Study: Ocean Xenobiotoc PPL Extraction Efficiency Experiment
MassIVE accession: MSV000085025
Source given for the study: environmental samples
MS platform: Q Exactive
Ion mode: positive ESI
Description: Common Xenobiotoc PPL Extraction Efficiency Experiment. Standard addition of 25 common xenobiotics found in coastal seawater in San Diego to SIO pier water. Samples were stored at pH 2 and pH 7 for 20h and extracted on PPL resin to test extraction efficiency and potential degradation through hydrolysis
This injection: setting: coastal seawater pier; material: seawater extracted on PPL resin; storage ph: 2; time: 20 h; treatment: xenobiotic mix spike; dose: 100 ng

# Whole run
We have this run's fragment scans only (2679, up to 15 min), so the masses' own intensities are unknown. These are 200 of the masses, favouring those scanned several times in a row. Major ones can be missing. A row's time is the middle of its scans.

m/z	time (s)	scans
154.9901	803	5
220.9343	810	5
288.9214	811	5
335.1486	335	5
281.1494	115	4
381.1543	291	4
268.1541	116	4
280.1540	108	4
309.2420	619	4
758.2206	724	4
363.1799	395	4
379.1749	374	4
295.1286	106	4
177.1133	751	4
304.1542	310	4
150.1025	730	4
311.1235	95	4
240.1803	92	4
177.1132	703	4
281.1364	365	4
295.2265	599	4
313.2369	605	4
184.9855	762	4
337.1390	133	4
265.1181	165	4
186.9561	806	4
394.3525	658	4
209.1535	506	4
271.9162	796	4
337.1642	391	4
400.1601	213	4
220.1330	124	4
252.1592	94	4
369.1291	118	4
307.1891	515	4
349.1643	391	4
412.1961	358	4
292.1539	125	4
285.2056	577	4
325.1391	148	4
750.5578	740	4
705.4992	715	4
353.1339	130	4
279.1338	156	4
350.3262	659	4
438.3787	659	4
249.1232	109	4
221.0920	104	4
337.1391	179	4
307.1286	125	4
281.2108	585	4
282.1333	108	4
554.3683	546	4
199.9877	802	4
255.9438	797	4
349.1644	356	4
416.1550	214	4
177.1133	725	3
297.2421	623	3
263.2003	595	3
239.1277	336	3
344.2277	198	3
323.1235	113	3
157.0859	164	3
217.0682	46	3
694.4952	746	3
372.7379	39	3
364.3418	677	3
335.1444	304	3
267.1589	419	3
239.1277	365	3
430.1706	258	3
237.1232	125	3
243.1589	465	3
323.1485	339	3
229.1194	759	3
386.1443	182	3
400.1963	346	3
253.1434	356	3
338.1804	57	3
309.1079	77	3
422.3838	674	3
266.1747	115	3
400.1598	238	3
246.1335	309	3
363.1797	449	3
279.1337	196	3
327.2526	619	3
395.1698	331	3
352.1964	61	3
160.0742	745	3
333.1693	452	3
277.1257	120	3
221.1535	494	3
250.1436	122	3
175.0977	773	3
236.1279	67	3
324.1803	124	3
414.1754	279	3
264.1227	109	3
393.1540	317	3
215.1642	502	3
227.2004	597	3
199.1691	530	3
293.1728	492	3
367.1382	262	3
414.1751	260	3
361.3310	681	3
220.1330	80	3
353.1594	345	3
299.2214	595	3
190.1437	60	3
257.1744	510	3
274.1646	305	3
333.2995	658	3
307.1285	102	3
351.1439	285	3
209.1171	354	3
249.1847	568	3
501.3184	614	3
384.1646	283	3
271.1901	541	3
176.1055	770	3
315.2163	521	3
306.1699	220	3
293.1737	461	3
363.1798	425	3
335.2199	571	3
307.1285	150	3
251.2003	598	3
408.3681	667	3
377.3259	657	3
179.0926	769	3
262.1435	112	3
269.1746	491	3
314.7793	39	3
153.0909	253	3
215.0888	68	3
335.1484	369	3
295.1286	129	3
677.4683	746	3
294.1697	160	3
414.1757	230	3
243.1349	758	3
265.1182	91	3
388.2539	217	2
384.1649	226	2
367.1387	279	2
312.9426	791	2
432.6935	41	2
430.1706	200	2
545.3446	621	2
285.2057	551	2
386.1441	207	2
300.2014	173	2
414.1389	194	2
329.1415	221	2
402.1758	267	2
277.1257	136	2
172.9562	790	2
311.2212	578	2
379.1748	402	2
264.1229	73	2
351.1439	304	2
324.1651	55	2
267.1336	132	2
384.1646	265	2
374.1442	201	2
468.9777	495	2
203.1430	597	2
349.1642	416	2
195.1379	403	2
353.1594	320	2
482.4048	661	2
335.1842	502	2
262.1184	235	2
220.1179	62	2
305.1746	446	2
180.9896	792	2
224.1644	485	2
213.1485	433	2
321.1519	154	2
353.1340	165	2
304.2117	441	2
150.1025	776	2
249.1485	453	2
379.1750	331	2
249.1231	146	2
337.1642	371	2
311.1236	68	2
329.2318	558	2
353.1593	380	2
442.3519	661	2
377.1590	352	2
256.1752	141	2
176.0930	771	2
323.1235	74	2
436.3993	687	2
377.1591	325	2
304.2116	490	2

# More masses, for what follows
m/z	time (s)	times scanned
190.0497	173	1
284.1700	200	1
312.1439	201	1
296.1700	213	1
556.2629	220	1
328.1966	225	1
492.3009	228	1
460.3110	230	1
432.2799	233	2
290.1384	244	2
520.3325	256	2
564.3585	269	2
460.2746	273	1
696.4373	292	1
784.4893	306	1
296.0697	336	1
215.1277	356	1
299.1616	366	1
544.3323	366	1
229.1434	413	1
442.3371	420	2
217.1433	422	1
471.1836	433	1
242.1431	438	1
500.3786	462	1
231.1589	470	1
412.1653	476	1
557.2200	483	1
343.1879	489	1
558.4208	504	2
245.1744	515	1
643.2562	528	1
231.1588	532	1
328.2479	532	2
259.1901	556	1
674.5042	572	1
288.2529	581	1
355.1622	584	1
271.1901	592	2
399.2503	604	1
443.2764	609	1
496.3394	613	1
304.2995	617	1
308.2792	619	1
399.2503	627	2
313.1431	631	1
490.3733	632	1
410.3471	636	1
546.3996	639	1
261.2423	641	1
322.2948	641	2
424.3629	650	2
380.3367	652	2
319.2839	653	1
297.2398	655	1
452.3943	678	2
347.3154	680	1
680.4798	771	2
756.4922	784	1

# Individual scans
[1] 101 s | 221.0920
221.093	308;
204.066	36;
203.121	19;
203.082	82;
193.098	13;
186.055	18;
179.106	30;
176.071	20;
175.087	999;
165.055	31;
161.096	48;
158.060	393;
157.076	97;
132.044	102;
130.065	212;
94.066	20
[M+H]+ of C11H12N2O3; best candidate, uncertain: Oxindolylalanine, NC(CC1C(=O)Nc2ccccc21)C(=O)O. Confidence 0.64. Likely class: Indoles and derivatives.
Ranked candidates for C11H12N2O3 [M+H]+:
  Oxindolylalanine, NC(CC1C(=O)Nc2ccccc21)C(=O)O (0.64)
  O=C(O)C1CC2c3ccccc3NOC2N1 (0.04)
  2-(3-amino-2-oxo-3,4-dihydro-1H-quinolin-4-yl)acetic acid, NC1C(=O)Nc2ccccc2C1CC(=O)O (0.04)
  O=C(O)C1CC2(O)c3ccccc3NC2N1 (0.03)
  none of these (0.25)
Annotated peaks:
  130.065 C9H8N+ (C2H5NO3 lost)
  132.044 C8H6NO+ (C3H7NO2 lost)
  157.076 C10H9N2+ (CH2O2 + H2O lost)
  158.060 C10H8NO+ (CH5NO2 lost)
  175.087 C10H11N2O+ (CH2O2 lost)
  203.082 C11H11N2O2+ (H2O lost)
  221.093 C11H13N2O3+ (precursor)

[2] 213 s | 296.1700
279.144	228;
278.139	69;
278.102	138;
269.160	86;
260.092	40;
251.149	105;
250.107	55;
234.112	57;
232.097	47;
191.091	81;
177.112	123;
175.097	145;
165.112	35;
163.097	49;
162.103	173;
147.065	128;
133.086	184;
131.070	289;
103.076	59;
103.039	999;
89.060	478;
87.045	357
[M+NH4]+ of C12H22O7; best candidate, uncertain: 1,4,7,10,13,16-hexaoxacyclooctadecan-2-one, O=C1COCCOCCOCCOCCOCCO1. Confidence 0.65.
Ranked candidates for C12H22O7 [M+NH4]+:
  1,4,7,10,13,16-hexaoxacyclooctadecan-2-one, O=C1COCCOCCOCCOCCOCCO1 (0.65)
  none of these (0.35)
Annotated peaks:
  87.045 C4H7O2+
  89.060 C4H9O2+
  103.039 C4H7O3+
  103.076 C5H11O2+
  131.070 C6H11O3+
  133.086 C6H13O3+
  147.065 C6H11O4+
  163.097 C7H15O4+
  175.097 C8H15O4+
  177.112 C8H17O4+
  191.091 C8H15O5+
  251.149 C11H23O6+ (CH3NO lost)
  269.160 C11H25O7+ (HCN lost)
  279.144 C12H23O7+ (NH3 lost)

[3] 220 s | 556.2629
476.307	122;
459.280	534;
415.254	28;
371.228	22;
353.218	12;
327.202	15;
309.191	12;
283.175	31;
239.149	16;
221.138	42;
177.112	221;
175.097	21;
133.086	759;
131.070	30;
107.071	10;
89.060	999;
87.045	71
[M+NH4]+ of C20H42O14S; best candidate, uncertain: O=S(=O)(O)OCCOCCOCCOCCOCCOCCOCCOCCOCCOCCO. Confidence 0.65.
Ranked candidates for C20H42O14S [M+NH4]+:
  O=S(=O)(O)OCCOCCOCCOCCOCCOCCOCCOCCOCCOCCO (0.65)
  none of these (0.35)
Annotated peaks:
  87.045 C4H7O2+
  89.060 C4H9O2+
  133.086 C6H13O3+
  177.112 C8H17O4+
  221.138 C10H21O5+
  459.280 C20H43O11+ (H3NO3S lost)

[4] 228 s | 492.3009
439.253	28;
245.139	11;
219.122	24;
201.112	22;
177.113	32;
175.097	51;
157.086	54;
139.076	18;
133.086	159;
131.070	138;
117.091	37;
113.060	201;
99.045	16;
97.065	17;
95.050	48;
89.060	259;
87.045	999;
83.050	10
[M+NH4]+ of C20H42O12; a weak lead is OCCOCCOCCOCCOCCOOCCOCCOCCOCCOCCO or something close to it. Confidence 0.52.
Ranked candidates for C20H42O12 [M+NH4]+:
  OCCOCCOCCOCCOCCOOCCOCCOCCOCCOCCO (0.20)
  none of these (0.80)
Annotated peaks:
  87.045 C4H7O2+
  89.060 C4H9O2+
  95.050 C6H7O+
  113.060 C6H9O2+
  131.070 C6H11O3+
  133.086 C6H13O3+
  157.086 C8H13O3+
  175.097 C8H15O4+

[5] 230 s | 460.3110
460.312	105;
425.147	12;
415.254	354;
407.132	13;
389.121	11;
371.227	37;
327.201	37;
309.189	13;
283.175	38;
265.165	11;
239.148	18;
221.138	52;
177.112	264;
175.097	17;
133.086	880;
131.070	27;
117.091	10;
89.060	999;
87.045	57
[M+NH4]+ of C20H42O10; best candidate, uncertain: PEG-10EO, CCOCCOCCOCCOCCOCCOCCOCCOCCOCCO. Confidence 0.55. Likely class: Organooxygen compounds.
Ranked candidates for C20H42O10 [M+NH4]+:
  PEG-10EO, CCOCCOCCOCCOCCOCCOCCOCCOCCOCCO (0.55)
  none of these (0.45)
Annotated peaks:
  87.045 C4H7O2+
  89.060 C4H9O2+
  133.086 C6H13O3+
  177.112 C8H17O4+
  221.138 C10H21O5+
  460.312 C20H46NO10+ (precursor)

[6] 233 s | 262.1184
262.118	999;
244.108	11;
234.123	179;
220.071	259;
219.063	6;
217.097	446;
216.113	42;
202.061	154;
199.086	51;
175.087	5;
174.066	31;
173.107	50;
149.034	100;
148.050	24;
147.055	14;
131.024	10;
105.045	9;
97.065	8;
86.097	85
Likely Imazapyr, CC(C)C1(C)NC(c2ncccc2C(=O)O)=NC1=O (C13H15N3O3, [M+H]+). Confidence 0.86. Likely class: Carboxylic acids and derivatives.
Ranked candidates for C13H15N3O3 [M+H]+:
  Imazapyr, CC(C)C1(C)NC(c2ncccc2C(=O)O)=NC1=O (0.86)
  none of these (0.14)
Annotated peaks:
  86.097 C5H12N+
  148.050 C7H6N3O+
  149.034 C7H5N2O2+
  173.107 C11H13N2+ (C2H3NO3 lost)
  174.066 C9H8N3O+ (C4H8O2 lost)
  199.086 C12H11N2O+ (CH5NO2 lost)
  202.061 C10H8N3O2+ (C3H8O lost)
  216.113 C12H14N3O+ (CH2O2 lost)
  217.097 C12H13N2O2+ (CH3NO lost)
  262.118 C13H16N3O3+ (precursor)

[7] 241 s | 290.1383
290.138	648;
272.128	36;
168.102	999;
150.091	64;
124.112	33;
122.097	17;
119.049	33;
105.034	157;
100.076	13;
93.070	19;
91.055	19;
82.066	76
[M+H]+ of Benzoylecgonine (C16H19NO4); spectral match. CN1C2CCC1C(C(=O)O)C(OC(=O)c1ccccc1)C2.
Annotated peaks:
  82.066 C5H8N+
  91.055 C7H7+
  93.070 C7H9+
  100.076 C5H10NO+
  105.034 C7H5O+ benzoyl
  119.049 C8H7O+
  122.097 C8H12N+
  124.112 C8H14N+
  150.091 C9H12NO+
  168.102 C9H14NO2+ from *C1CC2CCC(C1C(=O)O)N2C
  290.138 C16H20NO4+ (precursor)

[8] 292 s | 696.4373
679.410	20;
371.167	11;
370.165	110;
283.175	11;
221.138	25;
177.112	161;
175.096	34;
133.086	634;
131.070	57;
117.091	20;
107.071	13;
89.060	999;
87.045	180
Likely HO-PEG15-OH, OCCOCCOCCOCCOCCOCCOCCOCCOCCOCCOCCOCCOCCOCCOCCO (C30H62O16, [M+NH4]+). Confidence 0.89. Likely class: Organooxygen compounds.
Ranked candidates for C30H62O16 [M+NH4]+:
  HO-PEG15-OH, OCCOCCOCCOCCOCCOCCOCCOCCOCCOCCOCCOCCOCCOCCOCCO (0.89)
  none of these (0.11)
Annotated peaks:
  87.045 C4H7O2+
  89.060 C4H9O2+ from *CCOCCO
  131.070 C6H11O3+
  133.086 C6H13O3+ from *CCOCCOCCO
  177.112 C8H17O4+ from *CCOCCOCCOCCO
  370.165 C21H24NO5+

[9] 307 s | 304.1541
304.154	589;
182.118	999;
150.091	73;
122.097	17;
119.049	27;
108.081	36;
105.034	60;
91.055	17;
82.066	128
Cocaine, C17H21NO4, [M+H]+, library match (level 2). SMILES COC(=O)C1C(OC(=O)c2ccccc2)CC2CCC1N2C.
Annotated peaks:
  82.066 C5H8N+
  91.055 C7H7+
  105.034 C7H5O+ benzoyl
  108.081 C7H10N+
  119.049 C8H7O+
  122.097 C8H12N+
  150.091 C9H12NO+
  182.118 C10H16NO2+ from *C1CC2CCC(C1C(=O)OC)N2C
  304.154 C17H22NO4+ (precursor)

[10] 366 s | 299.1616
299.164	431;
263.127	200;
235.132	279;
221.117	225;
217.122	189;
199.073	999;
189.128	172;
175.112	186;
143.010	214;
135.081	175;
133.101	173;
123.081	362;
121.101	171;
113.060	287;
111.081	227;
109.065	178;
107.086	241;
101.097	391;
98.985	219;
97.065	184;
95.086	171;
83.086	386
[M+H]+ of C12H27O6P; best candidate, uncertain: Bis(2-butoxyethyl) hydrogen phosphate, CCCCOCCOP(=O)(O)OCCOCCCC. Confidence 0.58.
Ranked candidates for C12H27O6P [M+H]+:
  Bis(2-butoxyethyl) hydrogen phosphate, CCCCOCCOP(=O)(O)OCCOCCCC (0.58)
  none of these (0.42)
Annotated peaks:
  83.086 C6H11+
  95.086 C7H11+
  97.065 C6H9O+
  98.985 H4O4P+
  101.097 C6H13O+
  107.086 C8H11+
  109.065 C7H9O+
  111.081 C7H11O+
  113.060 C6H9O2+
  133.101 C10H13+
  135.081 C9H11O+
  143.010 C2H8O5P+
  199.073 C6H16O5P+
  299.164 C12H28O6P+ (precursor)

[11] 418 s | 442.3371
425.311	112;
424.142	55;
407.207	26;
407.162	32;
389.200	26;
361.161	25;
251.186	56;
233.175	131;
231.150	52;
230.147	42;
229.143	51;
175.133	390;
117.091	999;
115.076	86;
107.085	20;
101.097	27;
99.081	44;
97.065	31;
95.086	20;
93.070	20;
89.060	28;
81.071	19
Likely PPG (7), CC(O)COC(C)COC(C)COC(C)COC(C)COC(C)COC(C)CO (C21H44O8, [M+NH4]+). Confidence 0.73.
Ranked candidates for C21H44O8 [M+NH4]+:
  PPG (7), CC(O)COC(C)COC(C)COC(C)COC(C)COC(C)COC(C)CO (0.73)
  CC(O)COCC(C)OCC(C)OCC(C)OCC(C)OCC(C)OCC(C)O (0.04)
  none of these (0.23)
Annotated peaks:
  99.081 C6H11O+
  115.076 C6H11O2+
  117.091 C6H13O2+
  175.133 C9H19O3+
  229.143 C12H21O4+
  233.175 C12H25O4+
  251.186 C12H27O5+
  425.311 C21H45O8+ (NH3 lost)

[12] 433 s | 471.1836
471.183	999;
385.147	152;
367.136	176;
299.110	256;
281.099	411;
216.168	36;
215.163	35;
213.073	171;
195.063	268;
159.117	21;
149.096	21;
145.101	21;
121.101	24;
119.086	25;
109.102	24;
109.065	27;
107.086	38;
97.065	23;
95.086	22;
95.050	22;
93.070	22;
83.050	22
Likely CC(O)CC(=O)OC(C)CC(=O)OC(C)CC(=O)OC(C)CC(=O)OC(C)CC(=O)O (C20H32O11, [M+Na]+). Confidence 0.75. Likely class: Carboxylic acids and derivatives.
Ranked candidates for C20H32O11 [M+Na]+:
  CC(O)CC(=O)OC(C)CC(=O)OC(C)CC(=O)OC(C)CC(=O)OC(C)CC(=O)O (0.75)
  none of these (0.25)
Annotated peaks:
  83.050 C5H7O+
  93.070 C7H9+
  95.050 C6H7O+
  95.086 C7H11+
  97.065 C6H9O+
  107.086 C8H11+
  109.065 C7H9O+
  109.102 C8H13+
  119.086 C9H11+
  145.101 C11H13+
  149.096 C10H13O+
  159.117 C12H15+
  195.063 C8H12NaO4+
  213.073 C8H14NaO5+
  281.099 C12H18NaO6+
  367.136 C16H24NaO8+
  385.147 C16H26NaO9+ (C4H6O2 lost)
  471.183 C20H32NaO11+ (precursor)

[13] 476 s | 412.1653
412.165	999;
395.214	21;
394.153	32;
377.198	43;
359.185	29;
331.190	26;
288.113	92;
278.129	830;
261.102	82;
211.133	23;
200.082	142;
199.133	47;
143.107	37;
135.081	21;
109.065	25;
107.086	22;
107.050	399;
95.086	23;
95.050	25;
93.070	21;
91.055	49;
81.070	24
[M+H]+ of C25H21N3O3. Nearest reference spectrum Coelenteramide, c1cc(O)ccc1CC(=O)Nc1ncc(-c2ccc(O)cc2)nc1Cc1ccccc1; the fit is partial, so an isomer is as likely.
Annotated peaks:
  91.055 C7H7+
  107.050 C7H7O+
  200.082 C11H10N3O+
  261.102 C17H13N2O+
  278.129 C17H16N3O+
  412.165 C25H22N3O3+ (precursor)

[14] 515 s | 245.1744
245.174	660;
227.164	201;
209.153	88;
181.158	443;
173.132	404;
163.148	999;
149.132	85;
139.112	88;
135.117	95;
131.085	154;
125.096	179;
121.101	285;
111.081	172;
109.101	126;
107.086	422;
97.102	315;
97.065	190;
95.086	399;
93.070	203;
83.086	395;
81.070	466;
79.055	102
[M+H]+ of C13H24O4; a weak lead is Brassylic acid, O=C(O)CCCCCCCCCCCC(=O)O or something close to it. Confidence 0.62.
Annotated peaks:
  79.055 C6H7+
  81.070 C6H9+
  83.086 C6H11+
  93.070 C7H9+
  95.086 C7H11+
  97.065 C6H9O+
  97.102 C7H13+
  107.086 C8H11+
  109.101 C8H13+
  111.081 C7H11O+
  125.096 C8H13O+
  131.085 C10H11+
  135.117 C10H15+
  139.112 C9H15O+
  149.132 C11H17+
  163.148 C12H19+
  173.132 C13H17+
  181.158 C12H21O+ (CH2O2 + H2O lost)
  209.153 C13H21O2+ (2 H2O lost)
  245.174 C13H25O4+ (precursor)

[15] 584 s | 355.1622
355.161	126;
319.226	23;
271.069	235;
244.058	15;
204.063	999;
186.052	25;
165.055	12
C18H24N2O4, seen as [M+Na]+; assigned to Isoxaben, CCC(C)(CC)c1cc(NC(=O)c2c(OC)cccc2OC)on1. Confidence 0.93.
Ranked candidates for C18H24N2O4 [M+Na]+:
  Isoxaben, CCC(C)(CC)c1cc(NC(=O)c2c(OC)cccc2OC)on1 (0.93)
  none of these (0.07)
Annotated peaks:
  204.063 C9H11NNaO3+
  355.161 C18H24N2NaO4+ (precursor)

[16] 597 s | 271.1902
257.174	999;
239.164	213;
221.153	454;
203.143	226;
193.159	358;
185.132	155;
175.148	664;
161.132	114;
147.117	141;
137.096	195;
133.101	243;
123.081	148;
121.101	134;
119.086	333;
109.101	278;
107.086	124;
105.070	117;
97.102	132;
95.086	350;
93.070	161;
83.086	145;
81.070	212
Tentatively the lipid FA 14:2;O2 methyl ester (C15H26O4, [M+H]+). Confidence 0.55.
Annotated peaks:
  81.070 C6H9+
  83.086 C6H11+
  93.070 C7H9+
  95.086 C7H11+
  97.102 C7H13+
  105.070 C8H9+
  107.086 C8H11+
  109.101 C8H13+
  119.086 C9H11+
  133.101 C10H13+
  137.096 C9H13O+
  147.117 C11H15+
  161.132 C12H17+
  175.148 C13H19+
  185.132 C14H17+
  193.159 C13H21O+ (C2H6O3 lost)
  203.143 C14H19O+
  221.153 C14H21O2+
  239.164 C14H23O3+ (CH4O lost)
  257.174 C14H25O4+ (CH2 lost)

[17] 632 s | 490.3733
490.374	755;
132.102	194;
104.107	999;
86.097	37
Likely LDGCC 16:0, CCCCCCCCCCCCCCCC(=O)OCC(O)COC(OCC[N+](C)(C)C)C(=O)[O-] or a close isomer (C26H51NO7, [M+H]+). Confidence 0.84.
Annotated peaks:
  104.107 C5H14NO+
  132.102 C6H14NO2+
  490.374 C26H52NO7+ (precursor)

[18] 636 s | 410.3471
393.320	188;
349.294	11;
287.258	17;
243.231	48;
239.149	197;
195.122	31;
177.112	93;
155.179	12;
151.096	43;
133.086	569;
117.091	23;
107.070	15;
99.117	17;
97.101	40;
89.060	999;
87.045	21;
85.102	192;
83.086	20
[M+NH4]+ of C21H44O6; a weak lead is 2-[2-[2-[2-(2-undecoxyethoxy)ethoxy]ethoxy]ethoxy]ethanol, CCCCCCCCCCCOCCOCCOCCOCCOCCO or something close to it. Confidence 0.66.
Annotated peaks:
  85.102 C6H13+
  97.101 C7H13+
  151.096 C6H15O4+

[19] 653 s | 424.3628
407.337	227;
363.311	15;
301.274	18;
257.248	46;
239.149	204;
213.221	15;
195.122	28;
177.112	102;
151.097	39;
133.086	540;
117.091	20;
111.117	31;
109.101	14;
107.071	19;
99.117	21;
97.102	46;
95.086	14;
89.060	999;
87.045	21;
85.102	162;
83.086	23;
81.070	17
Likely Laureth-5, CCCCCCCCCCCCOCCOCCOCCOCCOCCO or a close isomer (C22H46O6, [M+NH4]+). Confidence 0.82.
Annotated peaks:
  85.102 C6H13+
  97.102 C7H13+
  239.149 C10H23O6+

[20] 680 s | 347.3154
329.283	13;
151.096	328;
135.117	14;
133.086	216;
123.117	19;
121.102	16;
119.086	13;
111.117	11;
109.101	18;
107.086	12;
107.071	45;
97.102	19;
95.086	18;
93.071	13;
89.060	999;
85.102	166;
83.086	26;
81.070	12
Likely 2-[2-(2-tetradecoxyethoxy)ethoxy]ethanol, CCCCCCCCCCCCCCOCCOCCOCCO or a close isomer (C20H42O4, [M+H]+). Confidence 0.72.
Annotated peaks:
  85.102 C6H13+
  107.071 C4H11O3+
  151.096 C6H15O4+

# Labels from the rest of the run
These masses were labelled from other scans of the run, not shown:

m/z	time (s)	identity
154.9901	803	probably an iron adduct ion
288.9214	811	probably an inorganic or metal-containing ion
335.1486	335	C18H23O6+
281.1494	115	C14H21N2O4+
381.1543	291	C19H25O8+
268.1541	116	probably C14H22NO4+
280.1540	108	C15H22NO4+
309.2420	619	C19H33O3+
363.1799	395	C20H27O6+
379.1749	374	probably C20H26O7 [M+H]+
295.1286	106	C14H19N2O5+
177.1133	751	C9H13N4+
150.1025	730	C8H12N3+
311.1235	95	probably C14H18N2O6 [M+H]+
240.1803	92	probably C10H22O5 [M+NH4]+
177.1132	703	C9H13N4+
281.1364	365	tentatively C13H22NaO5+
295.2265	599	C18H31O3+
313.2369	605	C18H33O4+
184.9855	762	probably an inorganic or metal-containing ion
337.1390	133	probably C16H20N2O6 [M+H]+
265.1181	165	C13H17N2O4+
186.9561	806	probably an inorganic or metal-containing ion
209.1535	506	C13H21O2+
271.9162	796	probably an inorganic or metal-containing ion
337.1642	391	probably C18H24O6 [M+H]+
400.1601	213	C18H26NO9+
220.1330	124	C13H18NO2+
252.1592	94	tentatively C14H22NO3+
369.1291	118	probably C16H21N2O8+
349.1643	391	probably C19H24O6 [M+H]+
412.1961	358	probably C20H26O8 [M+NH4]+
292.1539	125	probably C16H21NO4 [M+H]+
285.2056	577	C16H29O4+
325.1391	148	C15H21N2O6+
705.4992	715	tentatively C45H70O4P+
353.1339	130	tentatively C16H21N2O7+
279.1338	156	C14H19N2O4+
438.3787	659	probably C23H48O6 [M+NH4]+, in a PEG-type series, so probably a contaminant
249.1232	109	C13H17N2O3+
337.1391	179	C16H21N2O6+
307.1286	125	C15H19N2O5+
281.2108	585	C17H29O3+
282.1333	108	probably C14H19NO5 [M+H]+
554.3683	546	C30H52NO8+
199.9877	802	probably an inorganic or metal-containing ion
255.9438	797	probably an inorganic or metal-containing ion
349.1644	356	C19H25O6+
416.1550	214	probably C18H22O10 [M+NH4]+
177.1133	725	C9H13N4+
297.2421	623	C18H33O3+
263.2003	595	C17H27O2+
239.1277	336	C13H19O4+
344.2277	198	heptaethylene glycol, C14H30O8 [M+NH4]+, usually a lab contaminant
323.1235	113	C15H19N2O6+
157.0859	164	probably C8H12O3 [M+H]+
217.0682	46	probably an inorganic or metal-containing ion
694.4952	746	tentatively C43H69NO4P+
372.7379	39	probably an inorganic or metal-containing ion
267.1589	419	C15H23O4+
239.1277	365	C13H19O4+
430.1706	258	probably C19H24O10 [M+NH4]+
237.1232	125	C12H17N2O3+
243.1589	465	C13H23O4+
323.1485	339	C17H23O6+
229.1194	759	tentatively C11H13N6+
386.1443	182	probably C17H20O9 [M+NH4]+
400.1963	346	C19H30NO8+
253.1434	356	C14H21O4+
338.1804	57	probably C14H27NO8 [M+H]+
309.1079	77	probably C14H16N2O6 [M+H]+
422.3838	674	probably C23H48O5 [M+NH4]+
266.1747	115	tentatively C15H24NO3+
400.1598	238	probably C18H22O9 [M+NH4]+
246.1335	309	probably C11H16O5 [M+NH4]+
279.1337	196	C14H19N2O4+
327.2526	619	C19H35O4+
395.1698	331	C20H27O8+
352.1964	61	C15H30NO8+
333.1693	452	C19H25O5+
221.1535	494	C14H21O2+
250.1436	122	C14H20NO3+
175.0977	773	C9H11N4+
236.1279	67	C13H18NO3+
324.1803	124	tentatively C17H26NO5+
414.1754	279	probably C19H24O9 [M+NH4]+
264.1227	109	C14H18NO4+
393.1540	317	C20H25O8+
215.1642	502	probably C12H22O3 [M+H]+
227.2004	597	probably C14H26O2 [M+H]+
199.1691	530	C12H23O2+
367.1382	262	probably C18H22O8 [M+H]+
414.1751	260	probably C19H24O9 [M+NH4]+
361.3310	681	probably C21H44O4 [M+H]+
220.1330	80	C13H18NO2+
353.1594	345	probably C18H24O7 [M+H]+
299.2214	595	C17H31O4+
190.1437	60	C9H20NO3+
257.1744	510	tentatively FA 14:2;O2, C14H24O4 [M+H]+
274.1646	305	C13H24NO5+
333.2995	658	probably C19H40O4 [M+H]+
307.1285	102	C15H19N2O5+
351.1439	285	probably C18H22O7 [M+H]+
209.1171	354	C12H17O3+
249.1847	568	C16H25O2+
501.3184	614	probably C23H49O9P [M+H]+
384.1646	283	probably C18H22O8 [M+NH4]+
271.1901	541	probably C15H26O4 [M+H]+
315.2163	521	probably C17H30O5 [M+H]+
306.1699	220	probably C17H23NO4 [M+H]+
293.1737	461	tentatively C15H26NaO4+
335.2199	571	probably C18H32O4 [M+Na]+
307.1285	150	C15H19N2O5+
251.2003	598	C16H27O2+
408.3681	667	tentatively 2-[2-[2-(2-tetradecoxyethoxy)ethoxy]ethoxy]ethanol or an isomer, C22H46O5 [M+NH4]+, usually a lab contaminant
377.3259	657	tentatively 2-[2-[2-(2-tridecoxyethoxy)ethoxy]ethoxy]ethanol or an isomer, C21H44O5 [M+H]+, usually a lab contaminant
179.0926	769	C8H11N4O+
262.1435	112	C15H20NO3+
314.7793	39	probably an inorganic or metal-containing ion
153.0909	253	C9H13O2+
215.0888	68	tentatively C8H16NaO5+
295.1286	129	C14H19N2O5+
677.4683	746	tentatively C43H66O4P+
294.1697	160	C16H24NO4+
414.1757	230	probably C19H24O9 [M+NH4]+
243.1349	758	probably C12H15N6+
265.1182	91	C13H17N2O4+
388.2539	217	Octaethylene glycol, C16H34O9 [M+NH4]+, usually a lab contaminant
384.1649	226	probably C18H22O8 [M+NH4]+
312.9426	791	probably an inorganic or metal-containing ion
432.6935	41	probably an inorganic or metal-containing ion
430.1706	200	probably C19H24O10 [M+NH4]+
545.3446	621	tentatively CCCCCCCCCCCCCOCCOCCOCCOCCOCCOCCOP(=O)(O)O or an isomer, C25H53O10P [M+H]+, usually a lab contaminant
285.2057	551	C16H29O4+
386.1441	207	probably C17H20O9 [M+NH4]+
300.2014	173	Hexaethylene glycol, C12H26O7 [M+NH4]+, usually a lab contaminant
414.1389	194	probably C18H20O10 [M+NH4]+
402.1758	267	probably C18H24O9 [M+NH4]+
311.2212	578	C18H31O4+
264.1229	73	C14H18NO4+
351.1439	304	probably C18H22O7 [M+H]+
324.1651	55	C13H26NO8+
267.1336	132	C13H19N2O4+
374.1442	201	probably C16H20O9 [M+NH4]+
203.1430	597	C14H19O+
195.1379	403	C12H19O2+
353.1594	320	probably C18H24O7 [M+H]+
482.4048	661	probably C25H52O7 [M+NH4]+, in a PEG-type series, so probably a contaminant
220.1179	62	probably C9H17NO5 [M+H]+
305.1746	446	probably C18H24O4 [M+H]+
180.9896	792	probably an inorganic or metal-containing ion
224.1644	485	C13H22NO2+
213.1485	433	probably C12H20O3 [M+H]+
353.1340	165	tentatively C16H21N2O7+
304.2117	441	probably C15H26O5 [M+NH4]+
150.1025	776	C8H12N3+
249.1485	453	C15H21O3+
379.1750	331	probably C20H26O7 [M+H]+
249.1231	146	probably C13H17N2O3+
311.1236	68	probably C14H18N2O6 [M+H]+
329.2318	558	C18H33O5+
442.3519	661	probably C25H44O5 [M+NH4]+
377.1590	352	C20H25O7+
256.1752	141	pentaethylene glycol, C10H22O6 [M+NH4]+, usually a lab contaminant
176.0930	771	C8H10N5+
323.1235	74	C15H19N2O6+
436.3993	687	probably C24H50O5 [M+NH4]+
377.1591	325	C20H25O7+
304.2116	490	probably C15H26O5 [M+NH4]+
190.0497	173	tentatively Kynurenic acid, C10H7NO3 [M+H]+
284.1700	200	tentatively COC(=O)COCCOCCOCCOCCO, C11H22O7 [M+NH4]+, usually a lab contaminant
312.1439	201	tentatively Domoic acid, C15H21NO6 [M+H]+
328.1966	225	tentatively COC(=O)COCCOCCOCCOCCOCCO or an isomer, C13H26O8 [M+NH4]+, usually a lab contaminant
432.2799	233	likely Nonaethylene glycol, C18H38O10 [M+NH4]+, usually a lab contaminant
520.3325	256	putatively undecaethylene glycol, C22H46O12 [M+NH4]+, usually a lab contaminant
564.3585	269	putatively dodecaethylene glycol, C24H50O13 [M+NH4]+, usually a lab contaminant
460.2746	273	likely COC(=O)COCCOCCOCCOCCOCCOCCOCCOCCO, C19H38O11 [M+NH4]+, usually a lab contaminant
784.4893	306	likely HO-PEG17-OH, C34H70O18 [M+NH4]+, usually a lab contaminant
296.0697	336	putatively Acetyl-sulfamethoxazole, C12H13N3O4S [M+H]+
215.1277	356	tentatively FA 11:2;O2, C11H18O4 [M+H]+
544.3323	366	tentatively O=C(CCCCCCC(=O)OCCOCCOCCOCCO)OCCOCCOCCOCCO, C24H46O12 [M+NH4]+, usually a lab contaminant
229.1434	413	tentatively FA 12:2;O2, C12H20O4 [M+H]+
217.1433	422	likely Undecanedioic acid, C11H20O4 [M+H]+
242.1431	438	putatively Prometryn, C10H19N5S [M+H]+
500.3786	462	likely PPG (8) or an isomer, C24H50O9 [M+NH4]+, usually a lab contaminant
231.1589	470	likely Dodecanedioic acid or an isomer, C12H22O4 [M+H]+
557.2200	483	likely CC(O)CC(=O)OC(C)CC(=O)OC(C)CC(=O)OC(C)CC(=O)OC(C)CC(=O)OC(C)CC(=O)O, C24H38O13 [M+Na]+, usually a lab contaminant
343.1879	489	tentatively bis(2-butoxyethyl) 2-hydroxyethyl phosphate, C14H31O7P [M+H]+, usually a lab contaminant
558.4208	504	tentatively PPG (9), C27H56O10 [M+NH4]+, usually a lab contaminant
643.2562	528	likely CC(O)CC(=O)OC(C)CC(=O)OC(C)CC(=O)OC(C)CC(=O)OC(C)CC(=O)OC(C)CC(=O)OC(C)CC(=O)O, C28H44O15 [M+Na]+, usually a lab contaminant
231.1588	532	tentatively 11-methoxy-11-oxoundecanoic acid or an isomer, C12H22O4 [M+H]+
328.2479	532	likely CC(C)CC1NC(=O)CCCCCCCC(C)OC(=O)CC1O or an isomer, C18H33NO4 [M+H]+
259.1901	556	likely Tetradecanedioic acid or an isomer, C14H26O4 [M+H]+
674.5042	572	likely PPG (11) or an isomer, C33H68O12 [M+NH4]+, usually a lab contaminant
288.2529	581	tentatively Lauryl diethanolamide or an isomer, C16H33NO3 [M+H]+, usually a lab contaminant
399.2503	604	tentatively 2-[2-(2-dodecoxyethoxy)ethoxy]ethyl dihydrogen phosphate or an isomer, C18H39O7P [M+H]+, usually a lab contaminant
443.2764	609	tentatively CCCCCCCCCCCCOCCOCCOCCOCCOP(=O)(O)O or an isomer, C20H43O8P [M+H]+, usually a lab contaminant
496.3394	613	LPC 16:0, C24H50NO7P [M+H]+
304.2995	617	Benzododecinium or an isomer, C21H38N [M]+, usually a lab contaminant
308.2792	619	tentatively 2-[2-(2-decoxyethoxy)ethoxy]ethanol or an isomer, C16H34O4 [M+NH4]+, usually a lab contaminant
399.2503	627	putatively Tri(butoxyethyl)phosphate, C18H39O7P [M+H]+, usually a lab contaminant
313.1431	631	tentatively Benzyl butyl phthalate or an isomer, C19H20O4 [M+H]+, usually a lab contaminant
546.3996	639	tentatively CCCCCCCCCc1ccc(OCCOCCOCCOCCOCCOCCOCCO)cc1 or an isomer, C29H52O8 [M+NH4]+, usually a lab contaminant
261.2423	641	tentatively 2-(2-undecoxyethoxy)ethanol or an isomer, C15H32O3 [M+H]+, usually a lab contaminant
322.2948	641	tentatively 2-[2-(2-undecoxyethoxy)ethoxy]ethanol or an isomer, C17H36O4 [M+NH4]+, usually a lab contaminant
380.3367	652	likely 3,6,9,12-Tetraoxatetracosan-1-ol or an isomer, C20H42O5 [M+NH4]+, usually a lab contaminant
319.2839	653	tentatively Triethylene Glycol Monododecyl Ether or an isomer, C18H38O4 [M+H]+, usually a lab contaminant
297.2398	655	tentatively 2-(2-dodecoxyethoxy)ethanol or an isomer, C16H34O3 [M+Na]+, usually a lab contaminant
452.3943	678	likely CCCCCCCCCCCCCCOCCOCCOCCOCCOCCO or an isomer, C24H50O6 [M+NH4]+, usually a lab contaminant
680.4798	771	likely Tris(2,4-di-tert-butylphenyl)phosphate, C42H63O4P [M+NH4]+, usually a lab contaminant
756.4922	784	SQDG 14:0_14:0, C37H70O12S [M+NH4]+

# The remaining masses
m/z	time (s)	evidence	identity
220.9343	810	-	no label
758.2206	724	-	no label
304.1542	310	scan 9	putatively Cocaine, C17H21NO4 [M+H]+
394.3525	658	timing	probably [M+NH4]+ of the molecule that gives 377.3259 (C21H44O5), usually a lab contaminant
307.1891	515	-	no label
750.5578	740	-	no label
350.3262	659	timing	probably [M+NH4]+ of the molecule that gives 333.2995 (C19H40O4)
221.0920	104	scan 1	tentatively Oxindolylalanine, C11H12N2O3 [M+H]+
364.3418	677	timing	probably [M+NH4]+ of the molecule that gives 347.3154 (likely 2-[2-(2-tetradecoxyethoxy)ethoxy]ethanol or an isomer), usually a lab contaminant
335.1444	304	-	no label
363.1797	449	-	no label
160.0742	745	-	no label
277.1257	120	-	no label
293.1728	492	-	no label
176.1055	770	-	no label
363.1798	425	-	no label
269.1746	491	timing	probably [M+H-H2O]+ of the molecule that gives 304.2116 (C15H26O5)
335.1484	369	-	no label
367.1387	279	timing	probably [M+H]+ of the molecule that gives 384.1646 (C18H22O8)
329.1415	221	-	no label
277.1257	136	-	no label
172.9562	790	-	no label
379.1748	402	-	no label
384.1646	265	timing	probably [M+NH4]+ of the molecule that gives 367.1382 (C18H22O8)
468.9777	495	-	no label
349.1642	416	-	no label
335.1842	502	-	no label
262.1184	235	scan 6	likely Imazapyr, C13H15N3O3 [M+H]+
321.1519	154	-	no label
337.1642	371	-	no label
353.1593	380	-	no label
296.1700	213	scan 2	tentatively 1,4,7,10,13,16-hexaoxacyclooctadecan-2-one, C12H22O7 [M+NH4]+, usually a lab contaminant
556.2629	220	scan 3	tentatively O=S(=O)(O)OCCOCCOCCOCCOCCOCCOCCOCCOCCOCCO, C20H42O14S [M+NH4]+, usually a lab contaminant
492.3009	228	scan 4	tentatively OCCOCCOCCOCCOCCOOCCOCCOCCOCCOCCO or an isomer, C20H42O12 [M+NH4]+, usually a lab contaminant
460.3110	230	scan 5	tentatively PEG-10EO, C20H42O10 [M+NH4]+, usually a lab contaminant
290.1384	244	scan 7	putatively Benzoylecgonine, C16H19NO4 [M+H]+
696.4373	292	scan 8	likely HO-PEG15-OH, C30H62O16 [M+NH4]+, usually a lab contaminant
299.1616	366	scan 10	tentatively Bis(2-butoxyethyl) hydrogen phosphate, C12H27O6P [M+H]+, usually a lab contaminant
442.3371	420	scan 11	likely PPG (7), C21H44O8 [M+NH4]+, usually a lab contaminant
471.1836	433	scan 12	likely CC(O)CC(=O)OC(C)CC(=O)OC(C)CC(=O)OC(C)CC(=O)OC(C)CC(=O)O, C20H32O11 [M+Na]+
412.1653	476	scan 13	tentatively Coelenteramide or an isomer, C25H21N3O3 [M+H]+
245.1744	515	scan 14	tentatively Brassylic acid or an isomer, C13H24O4 [M+H]+, usually a lab contaminant
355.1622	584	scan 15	Isoxaben, C18H24N2O4 [M+Na]+
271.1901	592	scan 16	tentatively FA 14:2;O2 methyl ester, C15H26O4 [M+H]+
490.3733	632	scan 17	likely LDGCC 16:0 or an isomer, C26H51NO7 [M+H]+
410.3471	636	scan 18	tentatively 2-[2-[2-[2-(2-undecoxyethoxy)ethoxy]ethoxy]ethoxy]ethanol or an isomer, C21H44O6 [M+NH4]+, usually a lab contaminant
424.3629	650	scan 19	likely Laureth-5 or an isomer, C22H46O6 [M+NH4]+, usually a lab contaminant
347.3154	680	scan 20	likely 2-[2-(2-tetradecoxyethoxy)ethoxy]ethanol or an isomer, C20H42O4 [M+H]+, usually a lab contaminant

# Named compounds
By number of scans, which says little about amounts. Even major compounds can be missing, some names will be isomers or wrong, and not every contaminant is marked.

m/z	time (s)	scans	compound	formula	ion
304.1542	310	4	putatively Cocaine	C17H21NO4	[M+H]+
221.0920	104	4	tentatively Oxindolylalanine	C11H12N2O3	[M+H]+
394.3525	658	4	tentatively 2-[2-[2-(2-tridecoxyethoxy)ethoxy]ethoxy]ethanol or an isomer, usually a lab contaminant	C21H44O5	probably [M+NH4]+
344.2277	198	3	heptaethylene glycol, usually a lab contaminant	C14H30O8	[M+NH4]+
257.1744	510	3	tentatively FA 14:2;O2	C14H24O4	[M+H]+
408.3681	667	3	tentatively 2-[2-[2-(2-tetradecoxyethoxy)ethoxy]ethoxy]ethanol or an isomer, usually a lab contaminant	C22H46O5	[M+NH4]+
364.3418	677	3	likely 2-[2-(2-tetradecoxyethoxy)ethoxy]ethanol or an isomer, usually a lab contaminant	C20H42O4	probably [M+NH4]+
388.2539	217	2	Octaethylene glycol, usually a lab contaminant	C16H34O9	[M+NH4]+
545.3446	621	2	tentatively CCCCCCCCCCCCCOCCOCCOCCOCCOCCOCCOP(=O)(O)O or an isomer, usually a lab contaminant	C25H53O10P	[M+H]+
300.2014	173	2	Hexaethylene glycol, usually a lab contaminant	C12H26O7	[M+NH4]+
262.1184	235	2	likely Imazapyr	C13H15N3O3	[M+H]+
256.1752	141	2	pentaethylene glycol, usually a lab contaminant	C10H22O6	[M+NH4]+
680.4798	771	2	likely Tris(2,4-di-tert-butylphenyl)phosphate, usually a lab contaminant	C42H63O4P	[M+NH4]+
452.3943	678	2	likely CCCCCCCCCCCCCCOCCOCCOCCOCCOCCO or an isomer, usually a lab contaminant	C24H50O6	[M+NH4]+
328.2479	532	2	likely CC(C)CC1NC(=O)CCCCCCCC(C)OC(=O)CC1O or an isomer	C18H33NO4	[M+H]+
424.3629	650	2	likely Laureth-5 or an isomer, usually a lab contaminant	C22H46O6	[M+NH4]+
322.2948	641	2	tentatively 2-[2-(2-undecoxyethoxy)ethoxy]ethanol or an isomer, usually a lab contaminant	C17H36O4	[M+NH4]+
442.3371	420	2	likely PPG (7), usually a lab contaminant	C21H44O8	[M+NH4]+
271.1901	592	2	tentatively FA 14:2;O2 methyl ester	C15H26O4	[M+H]+
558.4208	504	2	tentatively PPG (9), usually a lab contaminant	C27H56O10	[M+NH4]+
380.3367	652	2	likely 3,6,9,12-Tetraoxatetracosan-1-ol or an isomer, usually a lab contaminant	C20H42O5	[M+NH4]+
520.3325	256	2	putatively undecaethylene glycol, usually a lab contaminant	C22H46O12	[M+NH4]+
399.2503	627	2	putatively Tri(butoxyethyl)phosphate, usually a lab contaminant	C18H39O7P	[M+H]+
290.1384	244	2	putatively Benzoylecgonine	C16H19NO4	[M+H]+
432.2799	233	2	likely Nonaethylene glycol, usually a lab contaminant	C18H38O10	[M+NH4]+
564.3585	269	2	putatively dodecaethylene glycol, usually a lab contaminant	C24H50O13	[M+NH4]+
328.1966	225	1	tentatively COC(=O)COCCOCCOCCOCCOCCO or an isomer, usually a lab contaminant	C13H26O8	[M+NH4]+
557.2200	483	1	likely CC(O)CC(=O)OC(C)CC(=O)OC(C)CC(=O)OC(C)CC(=O)OC(C)CC(=O)OC(C)CC(=O)O, usually a lab contaminant	C24H38O13	[M+Na]+
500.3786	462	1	likely PPG (8) or an isomer, usually a lab contaminant	C24H50O9	[M+NH4]+
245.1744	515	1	tentatively Brassylic acid or an isomer, usually a lab contaminant	C13H24O4	[M+H]+
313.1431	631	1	tentatively Benzyl butyl phthalate or an isomer, usually a lab contaminant	C19H20O4	[M+H]+
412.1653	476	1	tentatively Coelenteramide or an isomer	C25H21N3O3	[M+H]+
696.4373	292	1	likely HO-PEG15-OH, usually a lab contaminant	C30H62O16	[M+NH4]+
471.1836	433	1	likely CC(O)CC(=O)OC(C)CC(=O)OC(C)CC(=O)OC(C)CC(=O)OC(C)CC(=O)O	C20H32O11	[M+Na]+
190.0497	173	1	tentatively Kynurenic acid	C10H7NO3	[M+H]+
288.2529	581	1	tentatively Lauryl diethanolamide or an isomer, usually a lab contaminant	C16H33NO3	[M+H]+
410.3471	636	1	tentatively 2-[2-[2-[2-(2-undecoxyethoxy)ethoxy]ethoxy]ethoxy]ethanol or an isomer, usually a lab contaminant	C21H44O6	[M+NH4]+
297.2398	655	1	tentatively 2-(2-dodecoxyethoxy)ethanol or an isomer, usually a lab contaminant	C16H34O3	[M+Na]+
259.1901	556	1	likely Tetradecanedioic acid or an isomer	C14H26O4	[M+H]+
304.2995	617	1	Benzododecinium or an isomer, usually a lab contaminant	C21H38N	[M]+
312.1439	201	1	tentatively Domoic acid	C15H21NO6	[M+H]+
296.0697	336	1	putatively Acetyl-sulfamethoxazole	C12H13N3O4S	[M+H]+
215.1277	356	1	tentatively FA 11:2;O2	C11H18O4	[M+H]+
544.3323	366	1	tentatively O=C(CCCCCCC(=O)OCCOCCOCCOCCO)OCCOCCOCCOCCO, usually a lab contaminant	C24H46O12	[M+NH4]+
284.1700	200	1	tentatively COC(=O)COCCOCCOCCOCCO, usually a lab contaminant	C11H22O7	[M+NH4]+
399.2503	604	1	tentatively 2-[2-(2-dodecoxyethoxy)ethoxy]ethyl dihydrogen phosphate or an isomer, usually a lab contaminant	C18H39O7P	[M+H]+
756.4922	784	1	SQDG 14:0_14:0	C37H70O12S	[M+NH4]+
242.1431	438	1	putatively Prometryn	C10H19N5S	[M+H]+
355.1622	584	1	Isoxaben	C18H24N2O4	[M+Na]+
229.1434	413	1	tentatively FA 12:2;O2	C12H20O4	[M+H]+
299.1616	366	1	tentatively Bis(2-butoxyethyl) hydrogen phosphate, usually a lab contaminant	C12H27O6P	[M+H]+
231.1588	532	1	tentatively 11-methoxy-11-oxoundecanoic acid or an isomer	C12H22O4	[M+H]+
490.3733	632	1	likely LDGCC 16:0 or an isomer	C26H51NO7	[M+H]+
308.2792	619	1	tentatively 2-[2-(2-decoxyethoxy)ethoxy]ethanol or an isomer, usually a lab contaminant	C16H34O4	[M+NH4]+
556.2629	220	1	tentatively O=S(=O)(O)OCCOCCOCCOCCOCCOCCOCCOCCOCCOCCO, usually a lab contaminant	C20H42O14S	[M+NH4]+
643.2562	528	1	likely CC(O)CC(=O)OC(C)CC(=O)OC(C)CC(=O)OC(C)CC(=O)OC(C)CC(=O)OC(C)CC(=O)OC(C)CC(=O)O, usually a lab contaminant	C28H44O15	[M+Na]+
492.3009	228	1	tentatively OCCOCCOCCOCCOCCOOCCOCCOCCOCCOCCO or an isomer, usually a lab contaminant	C20H42O12	[M+NH4]+
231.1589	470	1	likely Dodecanedioic acid or an isomer	C12H22O4	[M+H]+
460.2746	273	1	likely COC(=O)COCCOCCOCCOCCOCCOCCOCCOCCO, usually a lab contaminant	C19H38O11	[M+NH4]+
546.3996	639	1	tentatively CCCCCCCCCc1ccc(OCCOCCOCCOCCOCCOCCOCCO)cc1 or an isomer, usually a lab contaminant	C29H52O8	[M+NH4]+
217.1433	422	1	likely Undecanedioic acid	C11H20O4	[M+H]+
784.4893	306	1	likely HO-PEG17-OH, usually a lab contaminant	C34H70O18	[M+NH4]+
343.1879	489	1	tentatively bis(2-butoxyethyl) 2-hydroxyethyl phosphate, usually a lab contaminant	C14H31O7P	[M+H]+
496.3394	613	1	LPC 16:0	C24H50NO7P	[M+H]+
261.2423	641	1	tentatively 2-(2-undecoxyethoxy)ethanol or an isomer, usually a lab contaminant	C15H32O3	[M+H]+
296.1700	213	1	tentatively 1,4,7,10,13,16-hexaoxacyclooctadecan-2-one, usually a lab contaminant	C12H22O7	[M+NH4]+
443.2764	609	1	tentatively CCCCCCCCCCCCOCCOCCOCCOCCOP(=O)(O)O or an isomer, usually a lab contaminant	C20H43O8P	[M+H]+
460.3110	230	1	tentatively PEG-10EO, usually a lab contaminant	C20H42O10	[M+NH4]+
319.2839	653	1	tentatively Triethylene Glycol Monododecyl Ether or an isomer, usually a lab contaminant	C18H38O4	[M+H]+
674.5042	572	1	likely PPG (11) or an isomer, usually a lab contaminant	C33H68O12	[M+NH4]+